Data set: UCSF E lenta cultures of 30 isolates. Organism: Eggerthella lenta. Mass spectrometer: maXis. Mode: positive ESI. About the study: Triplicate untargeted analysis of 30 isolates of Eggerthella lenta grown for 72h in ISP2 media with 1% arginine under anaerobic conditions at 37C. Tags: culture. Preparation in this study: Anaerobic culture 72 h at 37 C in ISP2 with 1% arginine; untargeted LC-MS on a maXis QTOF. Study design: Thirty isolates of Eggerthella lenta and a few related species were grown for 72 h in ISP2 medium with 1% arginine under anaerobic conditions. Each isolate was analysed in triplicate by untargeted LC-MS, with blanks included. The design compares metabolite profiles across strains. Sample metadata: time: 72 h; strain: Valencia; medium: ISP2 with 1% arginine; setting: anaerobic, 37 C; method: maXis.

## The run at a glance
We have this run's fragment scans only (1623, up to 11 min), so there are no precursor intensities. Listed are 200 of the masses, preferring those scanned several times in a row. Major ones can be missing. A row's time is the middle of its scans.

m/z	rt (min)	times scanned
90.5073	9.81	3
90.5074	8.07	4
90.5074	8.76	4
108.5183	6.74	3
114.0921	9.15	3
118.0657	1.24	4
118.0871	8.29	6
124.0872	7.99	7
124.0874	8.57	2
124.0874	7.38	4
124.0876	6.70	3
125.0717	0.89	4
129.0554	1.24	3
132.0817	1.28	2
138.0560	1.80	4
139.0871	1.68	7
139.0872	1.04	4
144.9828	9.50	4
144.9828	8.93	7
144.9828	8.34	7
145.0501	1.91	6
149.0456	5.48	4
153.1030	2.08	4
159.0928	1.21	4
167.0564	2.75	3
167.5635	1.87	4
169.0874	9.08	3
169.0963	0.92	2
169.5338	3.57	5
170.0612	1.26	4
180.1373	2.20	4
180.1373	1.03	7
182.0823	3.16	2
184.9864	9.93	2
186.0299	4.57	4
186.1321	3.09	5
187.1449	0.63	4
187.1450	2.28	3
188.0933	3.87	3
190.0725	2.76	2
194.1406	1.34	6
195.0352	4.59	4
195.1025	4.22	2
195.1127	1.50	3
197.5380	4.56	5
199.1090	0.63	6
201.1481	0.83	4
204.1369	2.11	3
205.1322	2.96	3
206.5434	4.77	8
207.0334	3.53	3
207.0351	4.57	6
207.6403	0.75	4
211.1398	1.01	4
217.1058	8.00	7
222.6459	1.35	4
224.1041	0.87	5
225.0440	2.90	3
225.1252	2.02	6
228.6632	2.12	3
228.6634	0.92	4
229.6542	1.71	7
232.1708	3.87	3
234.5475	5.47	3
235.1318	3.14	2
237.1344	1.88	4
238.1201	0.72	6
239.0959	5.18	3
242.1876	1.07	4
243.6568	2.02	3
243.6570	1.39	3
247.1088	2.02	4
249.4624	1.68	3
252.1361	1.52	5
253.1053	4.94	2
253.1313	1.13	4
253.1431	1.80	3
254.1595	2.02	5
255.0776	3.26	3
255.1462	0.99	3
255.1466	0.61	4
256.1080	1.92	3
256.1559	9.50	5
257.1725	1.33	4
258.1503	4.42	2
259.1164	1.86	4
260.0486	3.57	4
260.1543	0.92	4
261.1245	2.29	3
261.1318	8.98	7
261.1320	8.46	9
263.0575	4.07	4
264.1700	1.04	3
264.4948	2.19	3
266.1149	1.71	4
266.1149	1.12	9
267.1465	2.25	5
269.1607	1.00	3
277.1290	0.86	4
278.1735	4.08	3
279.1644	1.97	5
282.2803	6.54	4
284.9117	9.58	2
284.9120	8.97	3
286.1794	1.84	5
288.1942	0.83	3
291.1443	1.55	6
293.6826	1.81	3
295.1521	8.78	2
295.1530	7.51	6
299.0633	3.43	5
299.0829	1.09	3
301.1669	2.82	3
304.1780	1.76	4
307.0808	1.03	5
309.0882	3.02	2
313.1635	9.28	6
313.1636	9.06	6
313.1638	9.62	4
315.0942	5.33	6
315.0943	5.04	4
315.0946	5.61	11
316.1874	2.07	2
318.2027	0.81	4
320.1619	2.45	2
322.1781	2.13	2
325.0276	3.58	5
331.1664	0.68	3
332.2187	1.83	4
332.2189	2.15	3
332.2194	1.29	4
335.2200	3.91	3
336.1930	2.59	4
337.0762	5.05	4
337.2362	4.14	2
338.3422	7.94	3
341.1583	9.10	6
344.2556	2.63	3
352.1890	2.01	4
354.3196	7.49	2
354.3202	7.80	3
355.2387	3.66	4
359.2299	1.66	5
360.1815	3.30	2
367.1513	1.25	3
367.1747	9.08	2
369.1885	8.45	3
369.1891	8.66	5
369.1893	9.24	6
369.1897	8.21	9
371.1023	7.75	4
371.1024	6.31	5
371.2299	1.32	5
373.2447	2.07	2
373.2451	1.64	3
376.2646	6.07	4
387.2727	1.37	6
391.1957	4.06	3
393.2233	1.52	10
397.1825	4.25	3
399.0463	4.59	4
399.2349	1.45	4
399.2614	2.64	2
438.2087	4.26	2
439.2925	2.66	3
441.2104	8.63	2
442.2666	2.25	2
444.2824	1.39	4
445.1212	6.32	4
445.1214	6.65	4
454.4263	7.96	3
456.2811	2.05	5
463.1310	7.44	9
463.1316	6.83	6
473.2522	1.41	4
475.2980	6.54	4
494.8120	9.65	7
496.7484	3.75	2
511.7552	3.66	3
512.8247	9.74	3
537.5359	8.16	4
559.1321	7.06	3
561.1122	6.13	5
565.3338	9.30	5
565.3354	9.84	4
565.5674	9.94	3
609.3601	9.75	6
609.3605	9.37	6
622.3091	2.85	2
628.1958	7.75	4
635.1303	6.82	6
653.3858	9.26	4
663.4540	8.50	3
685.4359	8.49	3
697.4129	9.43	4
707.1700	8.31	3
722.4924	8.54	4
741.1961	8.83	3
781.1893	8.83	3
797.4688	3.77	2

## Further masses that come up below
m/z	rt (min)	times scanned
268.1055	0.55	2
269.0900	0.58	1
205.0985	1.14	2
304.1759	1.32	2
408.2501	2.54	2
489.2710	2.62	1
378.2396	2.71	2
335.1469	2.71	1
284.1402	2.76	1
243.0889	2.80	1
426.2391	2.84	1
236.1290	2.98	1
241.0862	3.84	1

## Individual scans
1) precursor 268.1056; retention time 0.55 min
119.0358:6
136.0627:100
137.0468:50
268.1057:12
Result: Likely Adenosine, Nc1ncnc2c1ncn2C1OC(CO)C(O)C1O (C10H13N5O4, [M+H]+). Estimated probability 0.84. Class: Purine nucleosides.
Possible structures for C10H13N5O4 [M+H]+ (probability):
- Adenosine, Nc1ncnc2c1ncn2C1OC(CO)C(O)C1O (0.84)
- other (0.16)
Annotated peaks:
- 268.1057 C10H14N5O4+ precursor
- 137.0468 C5H5N4O+ loss of C5H9NO3
- 136.0627 C5H6N5+ protonated adenine
- 119.0358 C5H3N4+ loss of C5H11NO4

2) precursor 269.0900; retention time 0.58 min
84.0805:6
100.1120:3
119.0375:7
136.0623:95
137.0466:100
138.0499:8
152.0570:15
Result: Likely Inosine, O=c1nc[nH]c2c1ncn2C1OC(CO)C(O)C1O (C10H12N4O5, [M+H]+).

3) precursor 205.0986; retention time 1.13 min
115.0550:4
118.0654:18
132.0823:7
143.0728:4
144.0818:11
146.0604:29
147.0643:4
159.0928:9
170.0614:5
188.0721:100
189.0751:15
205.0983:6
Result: Level 2: Tryptophan | C11H12N2O2 | [M+H]+ | NC(Cc1c[nH]c2ccccc12)C(=O)O Ambiguous: O=C(O)CNCc1c[nH]c2ccccc12 fits too.
Annotated peaks:
- 205.0983 C11H13N2O2+ precursor
- 188.0721 C11H10NO2+ loss of NH3
- 170.0614 C11H8NO+ loss of H2O + NH3
- 159.0928 C10H11N2+ loss of CH2O2
- 146.0604 C9H8NO+ loss of C2H5NO
- 144.0818 C10H10N+ loss of CH3NO2
- 118.0654 C8H8N+ loss of C3H5NO2
- 115.0550 C9H7+ loss of C2H6N2O2

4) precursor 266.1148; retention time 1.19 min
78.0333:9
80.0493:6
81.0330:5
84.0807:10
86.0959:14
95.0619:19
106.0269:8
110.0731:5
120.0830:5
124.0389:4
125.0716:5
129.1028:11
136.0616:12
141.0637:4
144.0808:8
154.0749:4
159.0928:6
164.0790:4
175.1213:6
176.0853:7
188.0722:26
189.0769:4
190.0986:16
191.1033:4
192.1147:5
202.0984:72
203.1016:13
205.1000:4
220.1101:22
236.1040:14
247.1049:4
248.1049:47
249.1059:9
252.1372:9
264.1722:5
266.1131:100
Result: Ion C12H16N3O4+, likely [M+H]+ of C12H15N3O4; structure open. Estimated probability 0.85.
Annotated peaks:
- 266.1131 C12H16N3O4+ precursor
- 248.1049 C12H14N3O3+ loss of H2O
- 236.1040 C11H14N3O3+ loss of CH2O
- 202.0984 C11H12N3O+ loss of CH2O2 + H2O
- 190.0986 C10H12N3O+ loss of C2H4O3
- 159.0928 C10H11N2+ loss of C2H5NO4
- 144.0808 C10H10N+ loss of C2H6N2O4
- 136.0616 C4H10NO4+ loss of C8H6N2
- 129.1028 C6H13N2O+ loss of C6H3NO3
- 125.0716 C6H9N2O+ loss of C6H7NO3
- 124.0389 C6H6NO2+ loss of C6H10N2O2
- 86.0959 C5H12N+ loss of C7H4N2O4
- 84.0807 C5H10N+ loss of C7H6N2O4
- 81.0330 C5H5O+ loss of C7H11N3O3
- 80.0493 C5H6N+ loss of C7H10N2O4
- 78.0333 C5H4N+ loss of C7H12N2O4

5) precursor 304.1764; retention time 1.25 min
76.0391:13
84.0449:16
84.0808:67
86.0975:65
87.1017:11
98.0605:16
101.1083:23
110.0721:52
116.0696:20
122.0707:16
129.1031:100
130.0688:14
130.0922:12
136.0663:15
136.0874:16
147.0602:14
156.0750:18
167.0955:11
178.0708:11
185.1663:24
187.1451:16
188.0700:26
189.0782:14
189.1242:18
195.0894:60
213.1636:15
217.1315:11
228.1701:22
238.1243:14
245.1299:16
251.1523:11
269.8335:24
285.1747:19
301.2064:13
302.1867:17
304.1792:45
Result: Tentatively N=C(N)NCCCC1NC(=O)C(Cc2ccccc2)NC1=O or a related isomer (C15H21N5O2, [M+H]+). This scan alone may not settle the call. Estimated probability 0.61.
Annotated peaks:
- 304.1792 C15H22N5O2+ precursor
- 251.1523 C12H19N4O2+ loss of C3H3N
- 245.1299 C14H17N2O2+ loss of CH5N3
- 217.1315 C11H15N5+•
- 189.0782 C9H9N4O+ loss of C6H13NO
- 188.0700 C11H10NO2+ loss of C4H12N4
- 187.1451 C9H19N2O2+ loss of C6H3N3
- 167.0955 C9H13NO2+•
- 136.0874 C7H10N3+ loss of C8H12N2O2
- 129.1031 C6H13N2O+ loss of C9H9N3O
- 122.0707 C6H8N3+ loss of C9H14N2O2
- 110.0721 C5H8N3+ loss of C10H14N2O2
- 101.1083 C5H13N2+
- 98.0605 C5H8NO+
- 86.0975 C5H12N+
- 84.0808 C5H10N+
- 84.0449 C4H6NO+
- 76.0391 C2H6NO2+

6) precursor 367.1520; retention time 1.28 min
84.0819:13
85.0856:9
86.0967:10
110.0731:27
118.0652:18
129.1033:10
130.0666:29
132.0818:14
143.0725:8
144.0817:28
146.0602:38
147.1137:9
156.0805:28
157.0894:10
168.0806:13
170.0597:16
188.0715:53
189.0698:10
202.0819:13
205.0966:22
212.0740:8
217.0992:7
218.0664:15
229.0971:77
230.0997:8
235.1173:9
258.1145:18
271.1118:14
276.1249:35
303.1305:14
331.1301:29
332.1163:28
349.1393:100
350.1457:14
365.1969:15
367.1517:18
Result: Likely 1-beta-D-Glucopyranosyl-L-tryptophan, NC(Cc1cn(C2OC(CO)C(O)C(O)C2O)c2ccccc12)C(=O)O or a close isomer (C17H22N2O7, [M+H]+). Estimated probability 0.82.
Annotated peaks:
- 367.1517 C17H23N2O7+ precursor
- 350.1457 C17H22N2O6+•
- 349.1393 C17H21N2O6+ loss of H2O
- 331.1301 C17H19N2O5+ loss of 2 H2O
- 303.1305 C13H21NO7+•
- 276.1249 C15H18NO4+ loss of C2H5NO3
- 258.1145 C15H16NO3+ loss of C2H7NO4
- 235.1173 C10H19O6+ loss of C7H4N2O
- 229.0971 C13H13N2O2+ loss of C4H10O5
- 218.0664 C8H12NO6+ loss of C9H11NO
- 205.0966 C11H13N2O2+ loss of C6H10O5
- 189.0698 C15H9+
- 188.0715 C11H10NO2+ loss of C6H13NO5
- 170.0597 C11H8NO+ loss of C6H15NO6
- 168.0806 C12H10N+ loss of C5H13NO7
- 157.0894 C11H11N+•
- 156.0805 C11H10N+
- 147.1137 C6H15N2O2+
- 146.0602 C9H8NO+
- 144.0817 C10H10N+
- 132.0818 C9H10N+
- 129.1033 C6H13N2O+
- 118.0652 C8H8N+
- 86.0967 C5H12N+
- 84.0819 C5H10N+

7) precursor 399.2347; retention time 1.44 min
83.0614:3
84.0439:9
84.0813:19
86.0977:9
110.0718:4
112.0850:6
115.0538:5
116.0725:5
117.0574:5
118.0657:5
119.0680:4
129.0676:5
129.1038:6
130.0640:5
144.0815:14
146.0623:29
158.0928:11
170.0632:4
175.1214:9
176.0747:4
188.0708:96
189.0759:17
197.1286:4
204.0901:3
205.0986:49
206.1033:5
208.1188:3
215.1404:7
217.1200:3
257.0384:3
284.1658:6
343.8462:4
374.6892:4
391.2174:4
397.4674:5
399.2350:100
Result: Tentatively Pyroglutamylisoleucylarginine, CCC(C)C(NC(=O)C1CCC(=O)N1)C(=O)NC(CCCN=C(N)N)C(=O)O or a related isomer (C17H30N6O5, [M+H]+). Estimated probability 0.65.
Annotated peaks:
- 215.1404 C10H19N2O3+ loss of C7H12N4O2
- 205.0986 C11H13N2O2+ loss of C6H18N4O3
- 188.0708 C11H10NO2+
- 158.0928 C6H12N3O2+
- 144.0815 C10H10N+
- 118.0657 C8H8N+
- 115.0538 C9H7+
- 110.0718 C5H8N3+
- 84.0813 C5H10N+
- 84.0439 C4H6NO+

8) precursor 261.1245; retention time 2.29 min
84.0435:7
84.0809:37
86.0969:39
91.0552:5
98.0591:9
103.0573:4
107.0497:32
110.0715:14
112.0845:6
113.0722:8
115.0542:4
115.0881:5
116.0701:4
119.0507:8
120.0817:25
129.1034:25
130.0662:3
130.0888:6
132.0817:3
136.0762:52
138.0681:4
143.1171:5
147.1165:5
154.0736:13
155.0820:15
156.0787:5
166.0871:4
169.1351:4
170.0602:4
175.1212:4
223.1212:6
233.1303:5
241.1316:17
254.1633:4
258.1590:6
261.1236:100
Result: Tentatively cyclo(tyrosyl-prolyl), O=C1NC(Cc2ccc(O)cc2)C(=O)N2CCCC12 or a related isomer (C14H16N2O3, [M+H]+). Estimated probability 0.67. Class: Carboxylic acids and derivatives.
Annotated peaks:
- 261.1236 C14H17N2O3+ precursor
- 233.1303 C13H17N2O2+ loss of CO
- 170.0602 C11H8NO+ loss of C3H9NO2
- 166.0871 C9H12NO2+ loss of C5H5NO
- 155.0820 C7H11N2O2+ loss of C7H6O
- 154.0736 C7H10N2O2+•
- 147.1165 C11H15+ loss of C3H2N2O3
- 136.0762 C8H10NO+ loss of C6H7NO2
- 132.0817 C9H10N+ loss of C5H7NO3
- 130.0662 C9H8N+ loss of C5H9NO3
- 129.1034 C6H13N2O+ loss of C8H4O2
- 120.0817 C8H10N+ loss of C6H7NO3
- 116.0701 C5H10NO2+ loss of C9H7NO
- 115.0542 C9H7+ loss of C5H10N2O3
- 107.0497 C7H7O+ loss of C7H10N2O2
- 91.0552 C7H7+ loss of C7H10N2O3
- 86.0969 C5H12N+ loss of C9H5NO3
- 84.0809 C5H10N+ loss of C9H7NO3
- 84.0435 C4H6NO+ loss of C10H11NO2

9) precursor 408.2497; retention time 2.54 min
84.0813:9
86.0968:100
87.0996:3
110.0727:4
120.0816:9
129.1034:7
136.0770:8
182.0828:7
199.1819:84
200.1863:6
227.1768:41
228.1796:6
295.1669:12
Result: Likely Leu-Leu-Tyr, CC(C)CC(N)C(=O)NC(CC(C)C)C(=O)NC(Cc1ccc(O)cc1)C(=O)O or a close isomer (C21H33N3O5, [M+H]+). Estimated probability 0.89. Class: Polypeptides.
Possible structures for C21H33N3O5 [M+H]+ (probability):
- Leu-Leu-Tyr, CC(C)CC(N)C(=O)NC(CC(C)C)C(=O)NC(Cc1ccc(O)cc1)C(=O)O (0.07)
- Leu-Ile-Tyr, CCC(C)C(NC(=O)C(N)CC(C)C)C(=O)NC(Cc1ccc(O)cc1)C(=O)O (0.05)
- Ile-Leu-Tyr, CCC(C)C(N)C(=O)NC(CC(C)C)C(=O)NC(Cc1ccc(O)cc1)C(=O)O (0.03)
- other (0.85)
Annotated peaks:
- 295.1669 C15H23N2O4+ loss of C6H11NO
- 227.1768 C12H23N2O2+ loss of C9H11NO3
- 199.1819 C11H23N2O+
- 136.0770 C8H10NO+
- 129.1034 C6H13N2O+
- 120.0816 C8H10N+
- 86.0968 C5H12N+
- 84.0813 C5H10N+

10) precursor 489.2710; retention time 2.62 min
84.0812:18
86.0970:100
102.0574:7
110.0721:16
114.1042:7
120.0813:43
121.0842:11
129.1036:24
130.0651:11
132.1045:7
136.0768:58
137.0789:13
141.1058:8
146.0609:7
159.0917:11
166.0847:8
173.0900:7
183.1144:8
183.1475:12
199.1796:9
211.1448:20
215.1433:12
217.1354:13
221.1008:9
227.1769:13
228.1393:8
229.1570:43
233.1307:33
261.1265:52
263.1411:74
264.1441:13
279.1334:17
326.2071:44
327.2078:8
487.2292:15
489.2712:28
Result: Tentatively CC(C)CC(N)C(=O)N1CCCC1C(=O)NC(Cc1ccc(O)cc1)C(=O)N1CCCC1C(=O)O or a related isomer (C25H36N4O6, [M+H]+). Estimated probability 0.51. Class: Polypeptides.
Annotated peaks:
- 489.2712 C25H37N4O6+ precursor
- 326.2071 C16H28N3O4+ loss of C9H9NO2
- 279.1334 C14H19N2O4+
- 263.1411 C14H19N2O3+
- 229.1570 C14H19N3+•
- 228.1393 C15H18NO+
- 227.1769 C12H23N2O2+
- 215.1433 C15H19O+
- 211.1448 C11H19N2O2+
- 199.1796 C11H23N2O+
- 159.0917 C10H11N2+
- 146.0609 C9H8NO+
- 136.0768 C8H10NO+
- 130.0651 C9H8N+
- 120.0813 C8H10N+
- 110.0721 C5H8N3+
- 86.0970 C5H12N+
- 84.0812 C5H10N+

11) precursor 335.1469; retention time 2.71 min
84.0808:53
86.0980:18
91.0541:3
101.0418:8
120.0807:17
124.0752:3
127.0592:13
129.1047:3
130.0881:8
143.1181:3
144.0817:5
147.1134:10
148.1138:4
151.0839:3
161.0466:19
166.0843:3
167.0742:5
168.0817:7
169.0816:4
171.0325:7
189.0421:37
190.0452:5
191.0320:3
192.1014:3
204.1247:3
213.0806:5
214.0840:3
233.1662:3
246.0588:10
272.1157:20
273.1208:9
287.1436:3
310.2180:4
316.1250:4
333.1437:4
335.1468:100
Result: [M+H]+ of C14H26N2O3S2; best candidate, uncertain: Lipoyllysine, NC(CCCCNC(=O)CCCCC1CCSS1)C(=O)O. Estimated probability 0.69.
Possible structures for C14H26N2O3S2 [M+H]+ (probability):
- Lipoyllysine, NC(CCCCNC(=O)CCCCC1CCSS1)C(=O)O (0.69)
- 6-amino-2-[5-(dithiolan-3-yl)pentanoylamino]hexanoic acid, NCCCCC(NC(=O)CCCCC1CCSS1)C(=O)O (0.04)
- other (0.27)
Annotated peaks:
- 287.1436 C13H23N2O3S+ loss of CH4S
- 272.1157 C13H22NOS2+ loss of CH5NO2
- 233.1662 C14H21N2O+
- 192.1014 C11H14NO2+
- 191.0320 C6H11N2OS2+ loss of C8H16O2
- 168.0817 C12H10N+
- 167.0742 C6H15O3S+ loss of C8H12N2S
- 161.0466 C7H13S2+ loss of C7H14N2O3
- 147.1134 C6H15N2O2+ loss of C8H12OS2
- 144.0817 C10H10N+
- 143.1181 C7H15N2O+ loss of C7H12O2S2
- 124.0752 C7H10NO+
- 120.0807 C8H10N+
- 101.0418 C5H9S+
- 91.0541 C7H7+
- 84.0808 C5H10N+

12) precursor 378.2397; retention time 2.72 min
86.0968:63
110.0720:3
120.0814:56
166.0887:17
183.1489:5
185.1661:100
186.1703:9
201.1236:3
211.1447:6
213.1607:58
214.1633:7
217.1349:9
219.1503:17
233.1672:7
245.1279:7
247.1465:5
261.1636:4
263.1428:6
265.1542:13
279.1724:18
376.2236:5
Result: Tentatively Val-Leu-Phe, CC(C)CC(NC(=O)C(N)C(C)C)C(=O)NC(Cc1ccccc1)C(=O)O or a related isomer (C20H31N3O4, [M+H]+). Estimated probability 0.51.
Annotated peaks:
- 279.1724 C15H23N2O3+ loss of C5H9NO
- 265.1542 C14H21N2O3+ loss of C6H11NO
- 263.1428 C19H19O+
- 245.1279 C14H17N2O2+ loss of C6H15NO2
- 219.1503 C13H19N2O+ loss of C7H13NO3
- 217.1349 C13H17N2O+ loss of C7H15NO3
- 213.1607 C11H21N2O2+ loss of C9H11NO2
- 211.1447 C11H19N2O2+ loss of C9H13NO2
- 185.1661 C10H21N2O+ loss of C10H11NO3
- 183.1489 C10H19N2O+ loss of C10H13NO3
- 120.0814 C8H10N+
- 86.0968 C5H12N+

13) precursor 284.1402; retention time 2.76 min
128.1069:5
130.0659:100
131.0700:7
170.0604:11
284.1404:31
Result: Putatively cyclo(L-Trp-L-Pro) (C16H17N3O2, [M+H]+): O=C1NC(Cc2c[nH]c3ccccc23)C(=O)N2CCCC12.
Annotated peaks:
- 284.1404 C16H18N3O2+ precursor
- 170.0604 C11H8NO+ loss of C5H10N2O
- 130.0659 C9H8N+ indolylmethyl (quinolinium)

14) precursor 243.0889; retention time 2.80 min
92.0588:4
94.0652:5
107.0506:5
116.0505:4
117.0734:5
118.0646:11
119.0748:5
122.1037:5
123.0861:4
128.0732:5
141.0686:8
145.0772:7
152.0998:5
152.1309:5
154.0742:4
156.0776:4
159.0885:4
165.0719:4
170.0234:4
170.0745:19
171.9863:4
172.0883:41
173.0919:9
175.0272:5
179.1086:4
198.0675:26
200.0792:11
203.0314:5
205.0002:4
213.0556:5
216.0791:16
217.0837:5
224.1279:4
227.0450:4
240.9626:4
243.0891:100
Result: [M+H]+ of C12H10N4O2; best candidate, uncertain: lumichrome, Cc1cc2nc3[nH]c(=O)[nH]c(=O)c3nc2cc1C.

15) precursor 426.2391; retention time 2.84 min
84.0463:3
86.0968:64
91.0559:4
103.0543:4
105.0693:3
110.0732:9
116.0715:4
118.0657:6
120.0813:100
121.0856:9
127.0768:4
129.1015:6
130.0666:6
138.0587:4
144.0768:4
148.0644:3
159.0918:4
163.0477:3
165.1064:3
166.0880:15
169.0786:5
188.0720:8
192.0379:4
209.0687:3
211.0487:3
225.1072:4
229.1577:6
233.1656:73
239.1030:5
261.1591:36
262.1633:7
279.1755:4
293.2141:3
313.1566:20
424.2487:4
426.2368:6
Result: Tentatively Leu-Phe-Phe, CC(C)CC(N)C(=O)NC(Cc1ccccc1)C(=O)NC(Cc1ccccc1)C(=O)O or a related isomer (C24H31N3O4, [M+H]+). Estimated probability 0.52. Class: Polypeptides.
Possible structures for C24H31N3O4 [M+H]+ (probability):
- Leu-Phe-Phe, CC(C)CC(N)C(=O)NC(Cc1ccccc1)C(=O)NC(Cc1ccccc1)C(=O)O (0.16)
- Phe-Leu-Phe, CC(C)CC(NC(=O)C(N)Cc1ccccc1)C(=O)NC(Cc1ccccc1)C(=O)O (0.06)
- Ile-Phe-Phe, CCC(C)C(N)C(=O)NC(Cc1ccccc1)C(=O)NC(Cc1ccccc1)C(=O)O (0.03)
- other (0.75)
Annotated peaks:
- 426.2368 C24H32N3O4+ precursor
- 313.1566 C18H21N2O3+ loss of C6H11NO
- 261.1591 C15H21N2O2+ loss of C9H11NO2
- 239.1030 C11H15N2O4+ loss of C13H17N
- 233.1656 C14H21N2O+ loss of C10H11NO3
- 188.0720 C11H10NO2+
- 129.1015 C6H13N2O+
- 120.0813 C8H10N+
- 118.0657 C8H8N+
- 116.0715 C5H10NO2+
- 103.0543 C8H7+
- 86.0968 C5H12N+

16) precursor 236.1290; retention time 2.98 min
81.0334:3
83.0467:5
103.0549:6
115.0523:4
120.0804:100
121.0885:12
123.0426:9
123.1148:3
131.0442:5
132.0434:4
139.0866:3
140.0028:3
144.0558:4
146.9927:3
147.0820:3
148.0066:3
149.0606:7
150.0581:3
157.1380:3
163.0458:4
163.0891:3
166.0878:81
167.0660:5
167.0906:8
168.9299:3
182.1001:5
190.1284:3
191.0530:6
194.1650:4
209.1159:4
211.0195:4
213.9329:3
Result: [M+H]+ of C13H17NO3: Phe-C4:0, CCCC(=O)NC(Cc1ccccc1)C(=O)O, or an isomer much like it. Estimated probability 0.92. Class: Carboxylic acids and derivatives. This scan alone may not settle the call.
Possible structures for C13H17NO3 [M+H]+ (probability):
- Phe-C4:0, CCCC(=O)NC(Cc1ccccc1)C(=O)O (0.20)
- 2-(2-methylpropanoylamino)-3-phenylpropanoic acid, CC(C)C(=O)NC(Cc1ccccc1)C(=O)O (0.07)
- other (0.73)
Annotated peaks:
- 149.0606 C9H9O2+ loss of C4H9NO
- 121.0885 C8H11N+•
- 120.0804 C8H10N+ loss of C5H8O3
- 103.0549 C8H7+ loss of C5H11NO3

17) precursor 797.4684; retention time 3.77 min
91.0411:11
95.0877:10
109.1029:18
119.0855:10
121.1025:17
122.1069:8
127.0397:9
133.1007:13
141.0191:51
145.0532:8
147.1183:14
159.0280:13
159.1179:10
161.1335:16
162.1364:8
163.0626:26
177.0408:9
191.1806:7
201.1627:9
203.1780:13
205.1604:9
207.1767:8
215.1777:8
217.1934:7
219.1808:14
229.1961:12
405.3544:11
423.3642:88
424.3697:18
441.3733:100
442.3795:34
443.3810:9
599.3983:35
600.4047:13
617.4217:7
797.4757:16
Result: Tentatively Soyasaponin III, CC1(C)CC(O)C2(C)CCC3(C)C(=CCC4C5(C)CCC(OC6OC(C(=O)O)C(O)C(O)C6OC6OC(CO)C(O)C(O)C6O)C(C)(CO)C5CCC43C)C2C1 or a related isomer (C42H68O14, [M+H]+). Estimated probability 0.65. Class: Prenol lipids.
Annotated peaks:
- 797.4757 C42H69O14+ precursor
- 617.4217 C40H57O5+
- 600.4047 C36H56O7+•
- 441.3733 C30H49O2+
- 423.3642 C30H47O+
- 405.3544 C30H45+
- 229.1961 C17H25+
- 205.1604 C14H21O+
- 191.1806 C14H23+
- 177.0408 C6H9O6+
- 161.1335 C12H17+
- 159.1179 C12H15+
- 141.0191 C6H5O4+
- 133.1007 C10H13+
- 127.0397 C6H7O3+
- 119.0855 C9H11+

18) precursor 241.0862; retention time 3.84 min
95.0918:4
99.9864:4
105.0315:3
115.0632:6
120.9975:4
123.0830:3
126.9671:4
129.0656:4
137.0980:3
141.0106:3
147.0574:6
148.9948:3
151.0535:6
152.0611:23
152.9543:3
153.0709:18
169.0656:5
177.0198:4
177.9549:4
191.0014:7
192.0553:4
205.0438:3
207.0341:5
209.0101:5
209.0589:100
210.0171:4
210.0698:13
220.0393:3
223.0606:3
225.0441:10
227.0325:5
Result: Tentatively Methyl 2-benzoylbenzoate, COC(=O)c1ccccc1C(=O)c1ccccc1 or a related isomer (C15H12O3, [M+H]+). Estimated probability 0.58.
Possible structures for C15H12O3 [M+H]+ (probability):
- Methyl 2-benzoylbenzoate, COC(=O)c1ccccc1C(=O)c1ccccc1 (0.43)
- other (0.57)
Annotated peaks:
- 209.0589 C14H9O2+ loss of CH4O
- 169.0656 C12H9O+ loss of C3H4O2
- 153.0709 C12H9+ loss of C3H4O3
- 151.0535 C12H7+ loss of C3H6O3

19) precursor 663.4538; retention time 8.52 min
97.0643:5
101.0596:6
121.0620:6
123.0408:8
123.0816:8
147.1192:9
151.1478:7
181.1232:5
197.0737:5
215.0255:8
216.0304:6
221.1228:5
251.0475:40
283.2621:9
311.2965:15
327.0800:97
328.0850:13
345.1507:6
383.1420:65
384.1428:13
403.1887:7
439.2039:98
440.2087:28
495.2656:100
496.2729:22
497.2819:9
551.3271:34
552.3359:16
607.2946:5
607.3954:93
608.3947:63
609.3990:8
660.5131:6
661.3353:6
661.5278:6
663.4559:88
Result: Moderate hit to Tris(2,4-di-tert-butylphenyl)phosphate, CC(C)(C)c1ccc(OP(=O)(Oc2ccc(C(C)(C)C)cc2C(C)(C)C)Oc2ccc(C(C)(C)C)cc2C(C)(C)C)c(C(C)(C)C)c1; C42H63O4P as [M+H]+. The formula is firmer than the structure.
Annotated peaks:
- 663.4559 C42H64O4P+ precursor
- 607.3954 C38H56O4P+ loss of C4H8
- 552.3359 C34H49O4P+•
- 551.3271 C34H48O4P+ loss of C8H16
- 496.2729 C30H41O4P+•
- 495.2656 C30H40O4P+ loss of C12H24
- 439.2039 C26H32O4P+
- 383.1420 C22H24O4P+

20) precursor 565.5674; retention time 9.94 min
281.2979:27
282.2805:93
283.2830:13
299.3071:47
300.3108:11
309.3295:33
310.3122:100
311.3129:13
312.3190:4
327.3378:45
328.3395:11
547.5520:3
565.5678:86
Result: Likely N-[2-(hexadecanoylamino)ethyl]octadecanamide, CCCCCCCCCCCCCCCCCC(=O)NCCNC(=O)CCCCCCCCCCCCCCC or a close isomer (C36H72N2O2, [M+H]+). Estimated probability 0.73. Class: Fatty Acyls.
Annotated peaks:
- 565.5678 C36H73N2O2+ precursor
- 327.3378 C20H43N2O+
- 310.3122 C20H40NO+
- 299.3071 C18H39N2O+
- 282.2805 C18H36NO+

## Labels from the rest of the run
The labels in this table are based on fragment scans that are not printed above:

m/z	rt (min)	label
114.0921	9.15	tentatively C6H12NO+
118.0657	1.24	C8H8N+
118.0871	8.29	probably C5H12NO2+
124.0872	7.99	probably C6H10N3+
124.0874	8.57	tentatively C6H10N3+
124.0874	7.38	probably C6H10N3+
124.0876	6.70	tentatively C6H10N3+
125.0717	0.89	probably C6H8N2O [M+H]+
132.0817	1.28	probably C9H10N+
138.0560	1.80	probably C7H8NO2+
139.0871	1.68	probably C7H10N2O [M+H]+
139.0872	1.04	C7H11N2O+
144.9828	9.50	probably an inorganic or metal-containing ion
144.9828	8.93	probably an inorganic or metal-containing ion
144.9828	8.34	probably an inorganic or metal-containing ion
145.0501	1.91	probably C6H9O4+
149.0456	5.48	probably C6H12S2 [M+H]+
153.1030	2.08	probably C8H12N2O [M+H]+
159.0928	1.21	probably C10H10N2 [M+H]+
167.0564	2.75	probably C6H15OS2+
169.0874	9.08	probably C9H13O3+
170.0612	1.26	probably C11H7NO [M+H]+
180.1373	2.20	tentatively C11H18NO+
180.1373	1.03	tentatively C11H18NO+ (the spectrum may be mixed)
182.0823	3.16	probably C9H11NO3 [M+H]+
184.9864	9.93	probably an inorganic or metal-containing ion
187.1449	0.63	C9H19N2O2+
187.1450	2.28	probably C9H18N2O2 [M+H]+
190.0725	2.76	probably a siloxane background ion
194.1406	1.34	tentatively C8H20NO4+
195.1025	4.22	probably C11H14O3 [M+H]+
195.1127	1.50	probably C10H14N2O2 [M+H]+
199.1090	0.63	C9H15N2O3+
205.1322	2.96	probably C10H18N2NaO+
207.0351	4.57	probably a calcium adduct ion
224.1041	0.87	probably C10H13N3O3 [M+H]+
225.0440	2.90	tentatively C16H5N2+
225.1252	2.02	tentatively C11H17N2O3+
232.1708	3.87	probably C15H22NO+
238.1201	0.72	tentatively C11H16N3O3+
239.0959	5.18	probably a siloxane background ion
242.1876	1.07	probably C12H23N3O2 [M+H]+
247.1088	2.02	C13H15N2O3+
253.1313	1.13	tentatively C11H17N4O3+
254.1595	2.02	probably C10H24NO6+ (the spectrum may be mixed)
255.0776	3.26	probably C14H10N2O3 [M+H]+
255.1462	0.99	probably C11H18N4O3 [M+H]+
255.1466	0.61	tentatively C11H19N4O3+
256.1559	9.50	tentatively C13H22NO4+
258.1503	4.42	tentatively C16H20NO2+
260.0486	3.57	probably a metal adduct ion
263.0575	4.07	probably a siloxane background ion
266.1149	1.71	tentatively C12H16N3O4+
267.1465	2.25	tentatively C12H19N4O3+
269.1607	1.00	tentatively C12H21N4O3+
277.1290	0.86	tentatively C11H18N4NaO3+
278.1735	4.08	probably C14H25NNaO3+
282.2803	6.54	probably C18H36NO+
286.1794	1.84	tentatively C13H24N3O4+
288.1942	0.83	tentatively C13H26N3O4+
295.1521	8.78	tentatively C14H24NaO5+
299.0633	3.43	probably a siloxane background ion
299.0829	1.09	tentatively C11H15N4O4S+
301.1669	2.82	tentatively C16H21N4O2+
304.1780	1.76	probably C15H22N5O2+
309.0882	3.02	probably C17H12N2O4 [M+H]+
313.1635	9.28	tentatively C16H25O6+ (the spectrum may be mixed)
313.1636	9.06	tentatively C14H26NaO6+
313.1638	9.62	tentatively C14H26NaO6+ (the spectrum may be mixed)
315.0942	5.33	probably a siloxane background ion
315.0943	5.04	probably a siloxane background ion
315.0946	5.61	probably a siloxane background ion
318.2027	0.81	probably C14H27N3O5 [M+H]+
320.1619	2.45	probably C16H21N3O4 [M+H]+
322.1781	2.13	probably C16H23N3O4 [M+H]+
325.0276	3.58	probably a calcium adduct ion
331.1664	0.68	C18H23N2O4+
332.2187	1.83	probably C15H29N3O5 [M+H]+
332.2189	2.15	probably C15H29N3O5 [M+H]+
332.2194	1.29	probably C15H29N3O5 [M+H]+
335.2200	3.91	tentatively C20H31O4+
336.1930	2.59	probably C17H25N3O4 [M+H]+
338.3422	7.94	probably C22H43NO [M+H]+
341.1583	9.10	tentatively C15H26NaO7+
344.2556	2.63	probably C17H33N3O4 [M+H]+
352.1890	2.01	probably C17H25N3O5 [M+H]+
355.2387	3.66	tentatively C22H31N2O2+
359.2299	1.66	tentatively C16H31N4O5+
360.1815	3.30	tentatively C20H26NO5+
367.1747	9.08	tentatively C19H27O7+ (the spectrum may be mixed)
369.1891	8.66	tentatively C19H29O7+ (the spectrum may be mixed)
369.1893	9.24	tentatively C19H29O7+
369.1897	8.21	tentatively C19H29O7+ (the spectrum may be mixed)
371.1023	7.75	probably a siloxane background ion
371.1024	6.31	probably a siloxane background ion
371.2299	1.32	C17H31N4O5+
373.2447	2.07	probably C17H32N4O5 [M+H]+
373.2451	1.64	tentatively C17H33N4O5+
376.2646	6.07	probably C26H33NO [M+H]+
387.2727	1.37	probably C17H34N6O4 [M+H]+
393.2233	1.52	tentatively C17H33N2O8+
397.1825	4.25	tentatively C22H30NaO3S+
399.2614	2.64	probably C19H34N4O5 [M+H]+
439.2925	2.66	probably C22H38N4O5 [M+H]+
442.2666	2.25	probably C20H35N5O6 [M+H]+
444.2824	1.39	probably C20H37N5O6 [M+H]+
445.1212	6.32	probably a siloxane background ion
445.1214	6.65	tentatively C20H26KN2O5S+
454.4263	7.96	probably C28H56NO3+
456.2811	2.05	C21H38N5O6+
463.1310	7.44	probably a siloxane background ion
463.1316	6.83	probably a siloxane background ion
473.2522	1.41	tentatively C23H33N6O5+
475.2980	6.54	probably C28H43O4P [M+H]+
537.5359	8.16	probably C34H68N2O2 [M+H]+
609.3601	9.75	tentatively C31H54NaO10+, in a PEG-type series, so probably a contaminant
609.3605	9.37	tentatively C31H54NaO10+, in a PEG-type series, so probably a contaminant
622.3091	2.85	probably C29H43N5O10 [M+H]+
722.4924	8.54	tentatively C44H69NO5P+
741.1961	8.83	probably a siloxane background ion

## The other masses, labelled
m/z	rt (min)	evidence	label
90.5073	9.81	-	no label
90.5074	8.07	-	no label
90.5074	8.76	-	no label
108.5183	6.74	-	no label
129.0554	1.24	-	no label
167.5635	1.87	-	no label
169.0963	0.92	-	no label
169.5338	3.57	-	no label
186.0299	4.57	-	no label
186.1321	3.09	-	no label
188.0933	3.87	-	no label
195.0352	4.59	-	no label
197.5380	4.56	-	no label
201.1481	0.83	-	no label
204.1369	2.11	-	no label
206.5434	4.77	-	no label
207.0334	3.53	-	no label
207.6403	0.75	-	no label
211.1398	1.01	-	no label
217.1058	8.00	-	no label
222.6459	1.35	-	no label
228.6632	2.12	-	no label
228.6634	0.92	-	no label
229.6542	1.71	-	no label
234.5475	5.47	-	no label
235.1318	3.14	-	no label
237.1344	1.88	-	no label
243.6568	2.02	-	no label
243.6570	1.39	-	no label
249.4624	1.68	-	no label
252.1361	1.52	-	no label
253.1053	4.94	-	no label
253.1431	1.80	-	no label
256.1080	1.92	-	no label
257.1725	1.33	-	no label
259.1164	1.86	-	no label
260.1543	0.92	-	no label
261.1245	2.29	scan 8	tentatively cyclo(tyrosyl-prolyl) or an isomer, C14H16N2O3 [M+H]+
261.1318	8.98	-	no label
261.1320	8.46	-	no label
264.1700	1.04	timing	probably [M+Na]+ of the molecule that gives 242.1876 (C12H23N3O2)
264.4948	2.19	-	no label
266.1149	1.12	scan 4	probably C12H15N3O4 [M+H]+
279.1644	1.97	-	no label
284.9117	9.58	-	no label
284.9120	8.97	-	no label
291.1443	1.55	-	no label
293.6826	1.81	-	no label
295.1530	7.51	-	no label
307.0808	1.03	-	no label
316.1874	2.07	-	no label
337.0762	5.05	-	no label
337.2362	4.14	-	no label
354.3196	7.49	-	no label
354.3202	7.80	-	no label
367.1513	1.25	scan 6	likely 1-beta-D-Glucopyranosyl-L-tryptophan or an isomer, C17H22N2O7 [M+H]+
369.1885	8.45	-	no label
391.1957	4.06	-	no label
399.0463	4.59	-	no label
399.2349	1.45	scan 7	tentatively Pyroglutamylisoleucylarginine or an isomer, C17H30N6O5 [M+H]+
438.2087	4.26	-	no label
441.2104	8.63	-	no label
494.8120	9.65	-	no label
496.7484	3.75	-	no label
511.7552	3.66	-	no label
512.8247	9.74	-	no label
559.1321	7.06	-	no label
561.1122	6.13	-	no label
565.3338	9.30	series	probably a PEG-type polymer or detergent, one of a series with steps of C2H4O
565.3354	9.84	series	probably a PEG-type polymer or detergent, one of a series with steps of C2H4O
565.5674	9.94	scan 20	likely N-[2-(hexadecanoylamino)ethyl]octadecanamide or an isomer, C36H72N2O2 [M+H]+, usually a lab contaminant
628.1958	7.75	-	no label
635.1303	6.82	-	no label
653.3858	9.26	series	probably a PEG-type polymer or detergent, one of a series with steps of C2H4O
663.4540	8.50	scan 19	tentatively Tris(2,4-di-tert-butylphenyl)phosphate or an isomer, C42H63O4P [M+H]+, usually a lab contaminant
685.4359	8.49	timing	probably [M+Na]+ of the molecule that gives 663.4540 (tentatively Tris(2,4-di-tert-butylphenyl)phosphate or an isomer), usually a lab contaminant
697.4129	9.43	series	probably a PEG-type polymer or detergent, one of a series with steps of C2H4O
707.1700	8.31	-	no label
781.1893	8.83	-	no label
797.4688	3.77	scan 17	tentatively Soyasaponin III or an isomer, C42H68O14 [M+H]+
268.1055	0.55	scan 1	likely Adenosine, C10H13N5O4 [M+H]+
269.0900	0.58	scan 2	likely Inosine, C10H12N4O5 [M+H]+
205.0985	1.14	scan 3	putatively Tryptophan or an isomer, C11H12N2O2 [M+H]+
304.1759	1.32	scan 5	tentatively N=C(N)NCCCC1NC(=O)C(Cc2ccccc2)NC1=O or an isomer, C15H21N5O2 [M+H]+
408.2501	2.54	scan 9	likely Leu-Leu-Tyr or an isomer, C21H33N3O5 [M+H]+
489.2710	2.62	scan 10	tentatively CC(C)CC(N)C(=O)N1CCCC1C(=O)NC(Cc1ccc(O)cc1)C(=O)N1CCCC1C(=O)O or an isomer, C25H36N4O6 [M+H]+
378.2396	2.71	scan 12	tentatively Val-Leu-Phe or an isomer, C20H31N3O4 [M+H]+
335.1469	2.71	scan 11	tentatively Lipoyllysine, C14H26N2O3S2 [M+H]+
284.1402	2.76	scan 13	putatively cyclo(L-Trp-L-Pro), C16H17N3O2 [M+H]+
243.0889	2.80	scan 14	tentatively lumichrome, C12H10N4O2 [M+H]+
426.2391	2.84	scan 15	tentatively Leu-Phe-Phe or an isomer, C24H31N3O4 [M+H]+
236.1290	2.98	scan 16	likely Phe-C4:0 or an isomer, C13H17NO3 [M+H]+
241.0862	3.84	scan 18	tentatively Methyl 2-benzoylbenzoate or an isomer, C15H12O3 [M+H]+, usually a lab contaminant

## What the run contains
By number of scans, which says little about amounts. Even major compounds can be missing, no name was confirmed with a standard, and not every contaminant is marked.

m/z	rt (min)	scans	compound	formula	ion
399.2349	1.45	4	tentatively Pyroglutamylisoleucylarginine or an isomer	C17H30N6O5	[M+H]+
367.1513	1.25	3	likely 1-beta-D-Glucopyranosyl-L-tryptophan or an isomer	C17H22N2O7	[M+H]+
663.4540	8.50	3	tentatively Tris(2,4-di-tert-butylphenyl)phosphate or an isomer, usually a lab contaminant	C42H63O4P	[M+H]+
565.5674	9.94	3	likely N-[2-(hexadecanoylamino)ethyl]octadecanamide or an isomer, usually a lab contaminant	C36H72N2O2	[M+H]+
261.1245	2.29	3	tentatively cyclo(tyrosyl-prolyl) or an isomer	C14H16N2O3	[M+H]+
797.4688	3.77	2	tentatively Soyasaponin III or an isomer	C42H68O14	[M+H]+
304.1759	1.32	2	tentatively N=C(N)NCCCC1NC(=O)C(Cc2ccccc2)NC1=O or an isomer	C15H21N5O2	[M+H]+
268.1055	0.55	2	likely Adenosine	C10H13N5O4	[M+H]+
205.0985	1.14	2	putatively Tryptophan or an isomer	C11H12N2O2	[M+H]+
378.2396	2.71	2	tentatively Val-Leu-Phe or an isomer	C20H31N3O4	[M+H]+
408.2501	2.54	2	likely Leu-Leu-Tyr or an isomer	C21H33N3O5	[M+H]+
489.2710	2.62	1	tentatively CC(C)CC(N)C(=O)N1CCCC1C(=O)NC(Cc1ccc(O)cc1)C(=O)N1CCCC1C(=O)O or an isomer	C25H36N4O6	[M+H]+
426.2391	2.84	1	tentatively Leu-Phe-Phe or an isomer	C24H31N3O4	[M+H]+
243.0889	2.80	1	tentatively lumichrome	C12H10N4O2	[M+H]+
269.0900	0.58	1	likely Inosine	C10H12N4O5	[M+H]+
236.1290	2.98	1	likely Phe-C4:0 or an isomer	C13H17NO3	[M+H]+
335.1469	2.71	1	tentatively Lipoyllysine	C14H26N2O3S2	[M+H]+
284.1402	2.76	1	putatively cyclo(L-Trp-L-Pro)	C16H17N3O2	[M+H]+
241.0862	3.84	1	tentatively Methyl 2-benzoylbenzoate or an isomer, usually a lab contaminant	C15H12O3	[M+H]+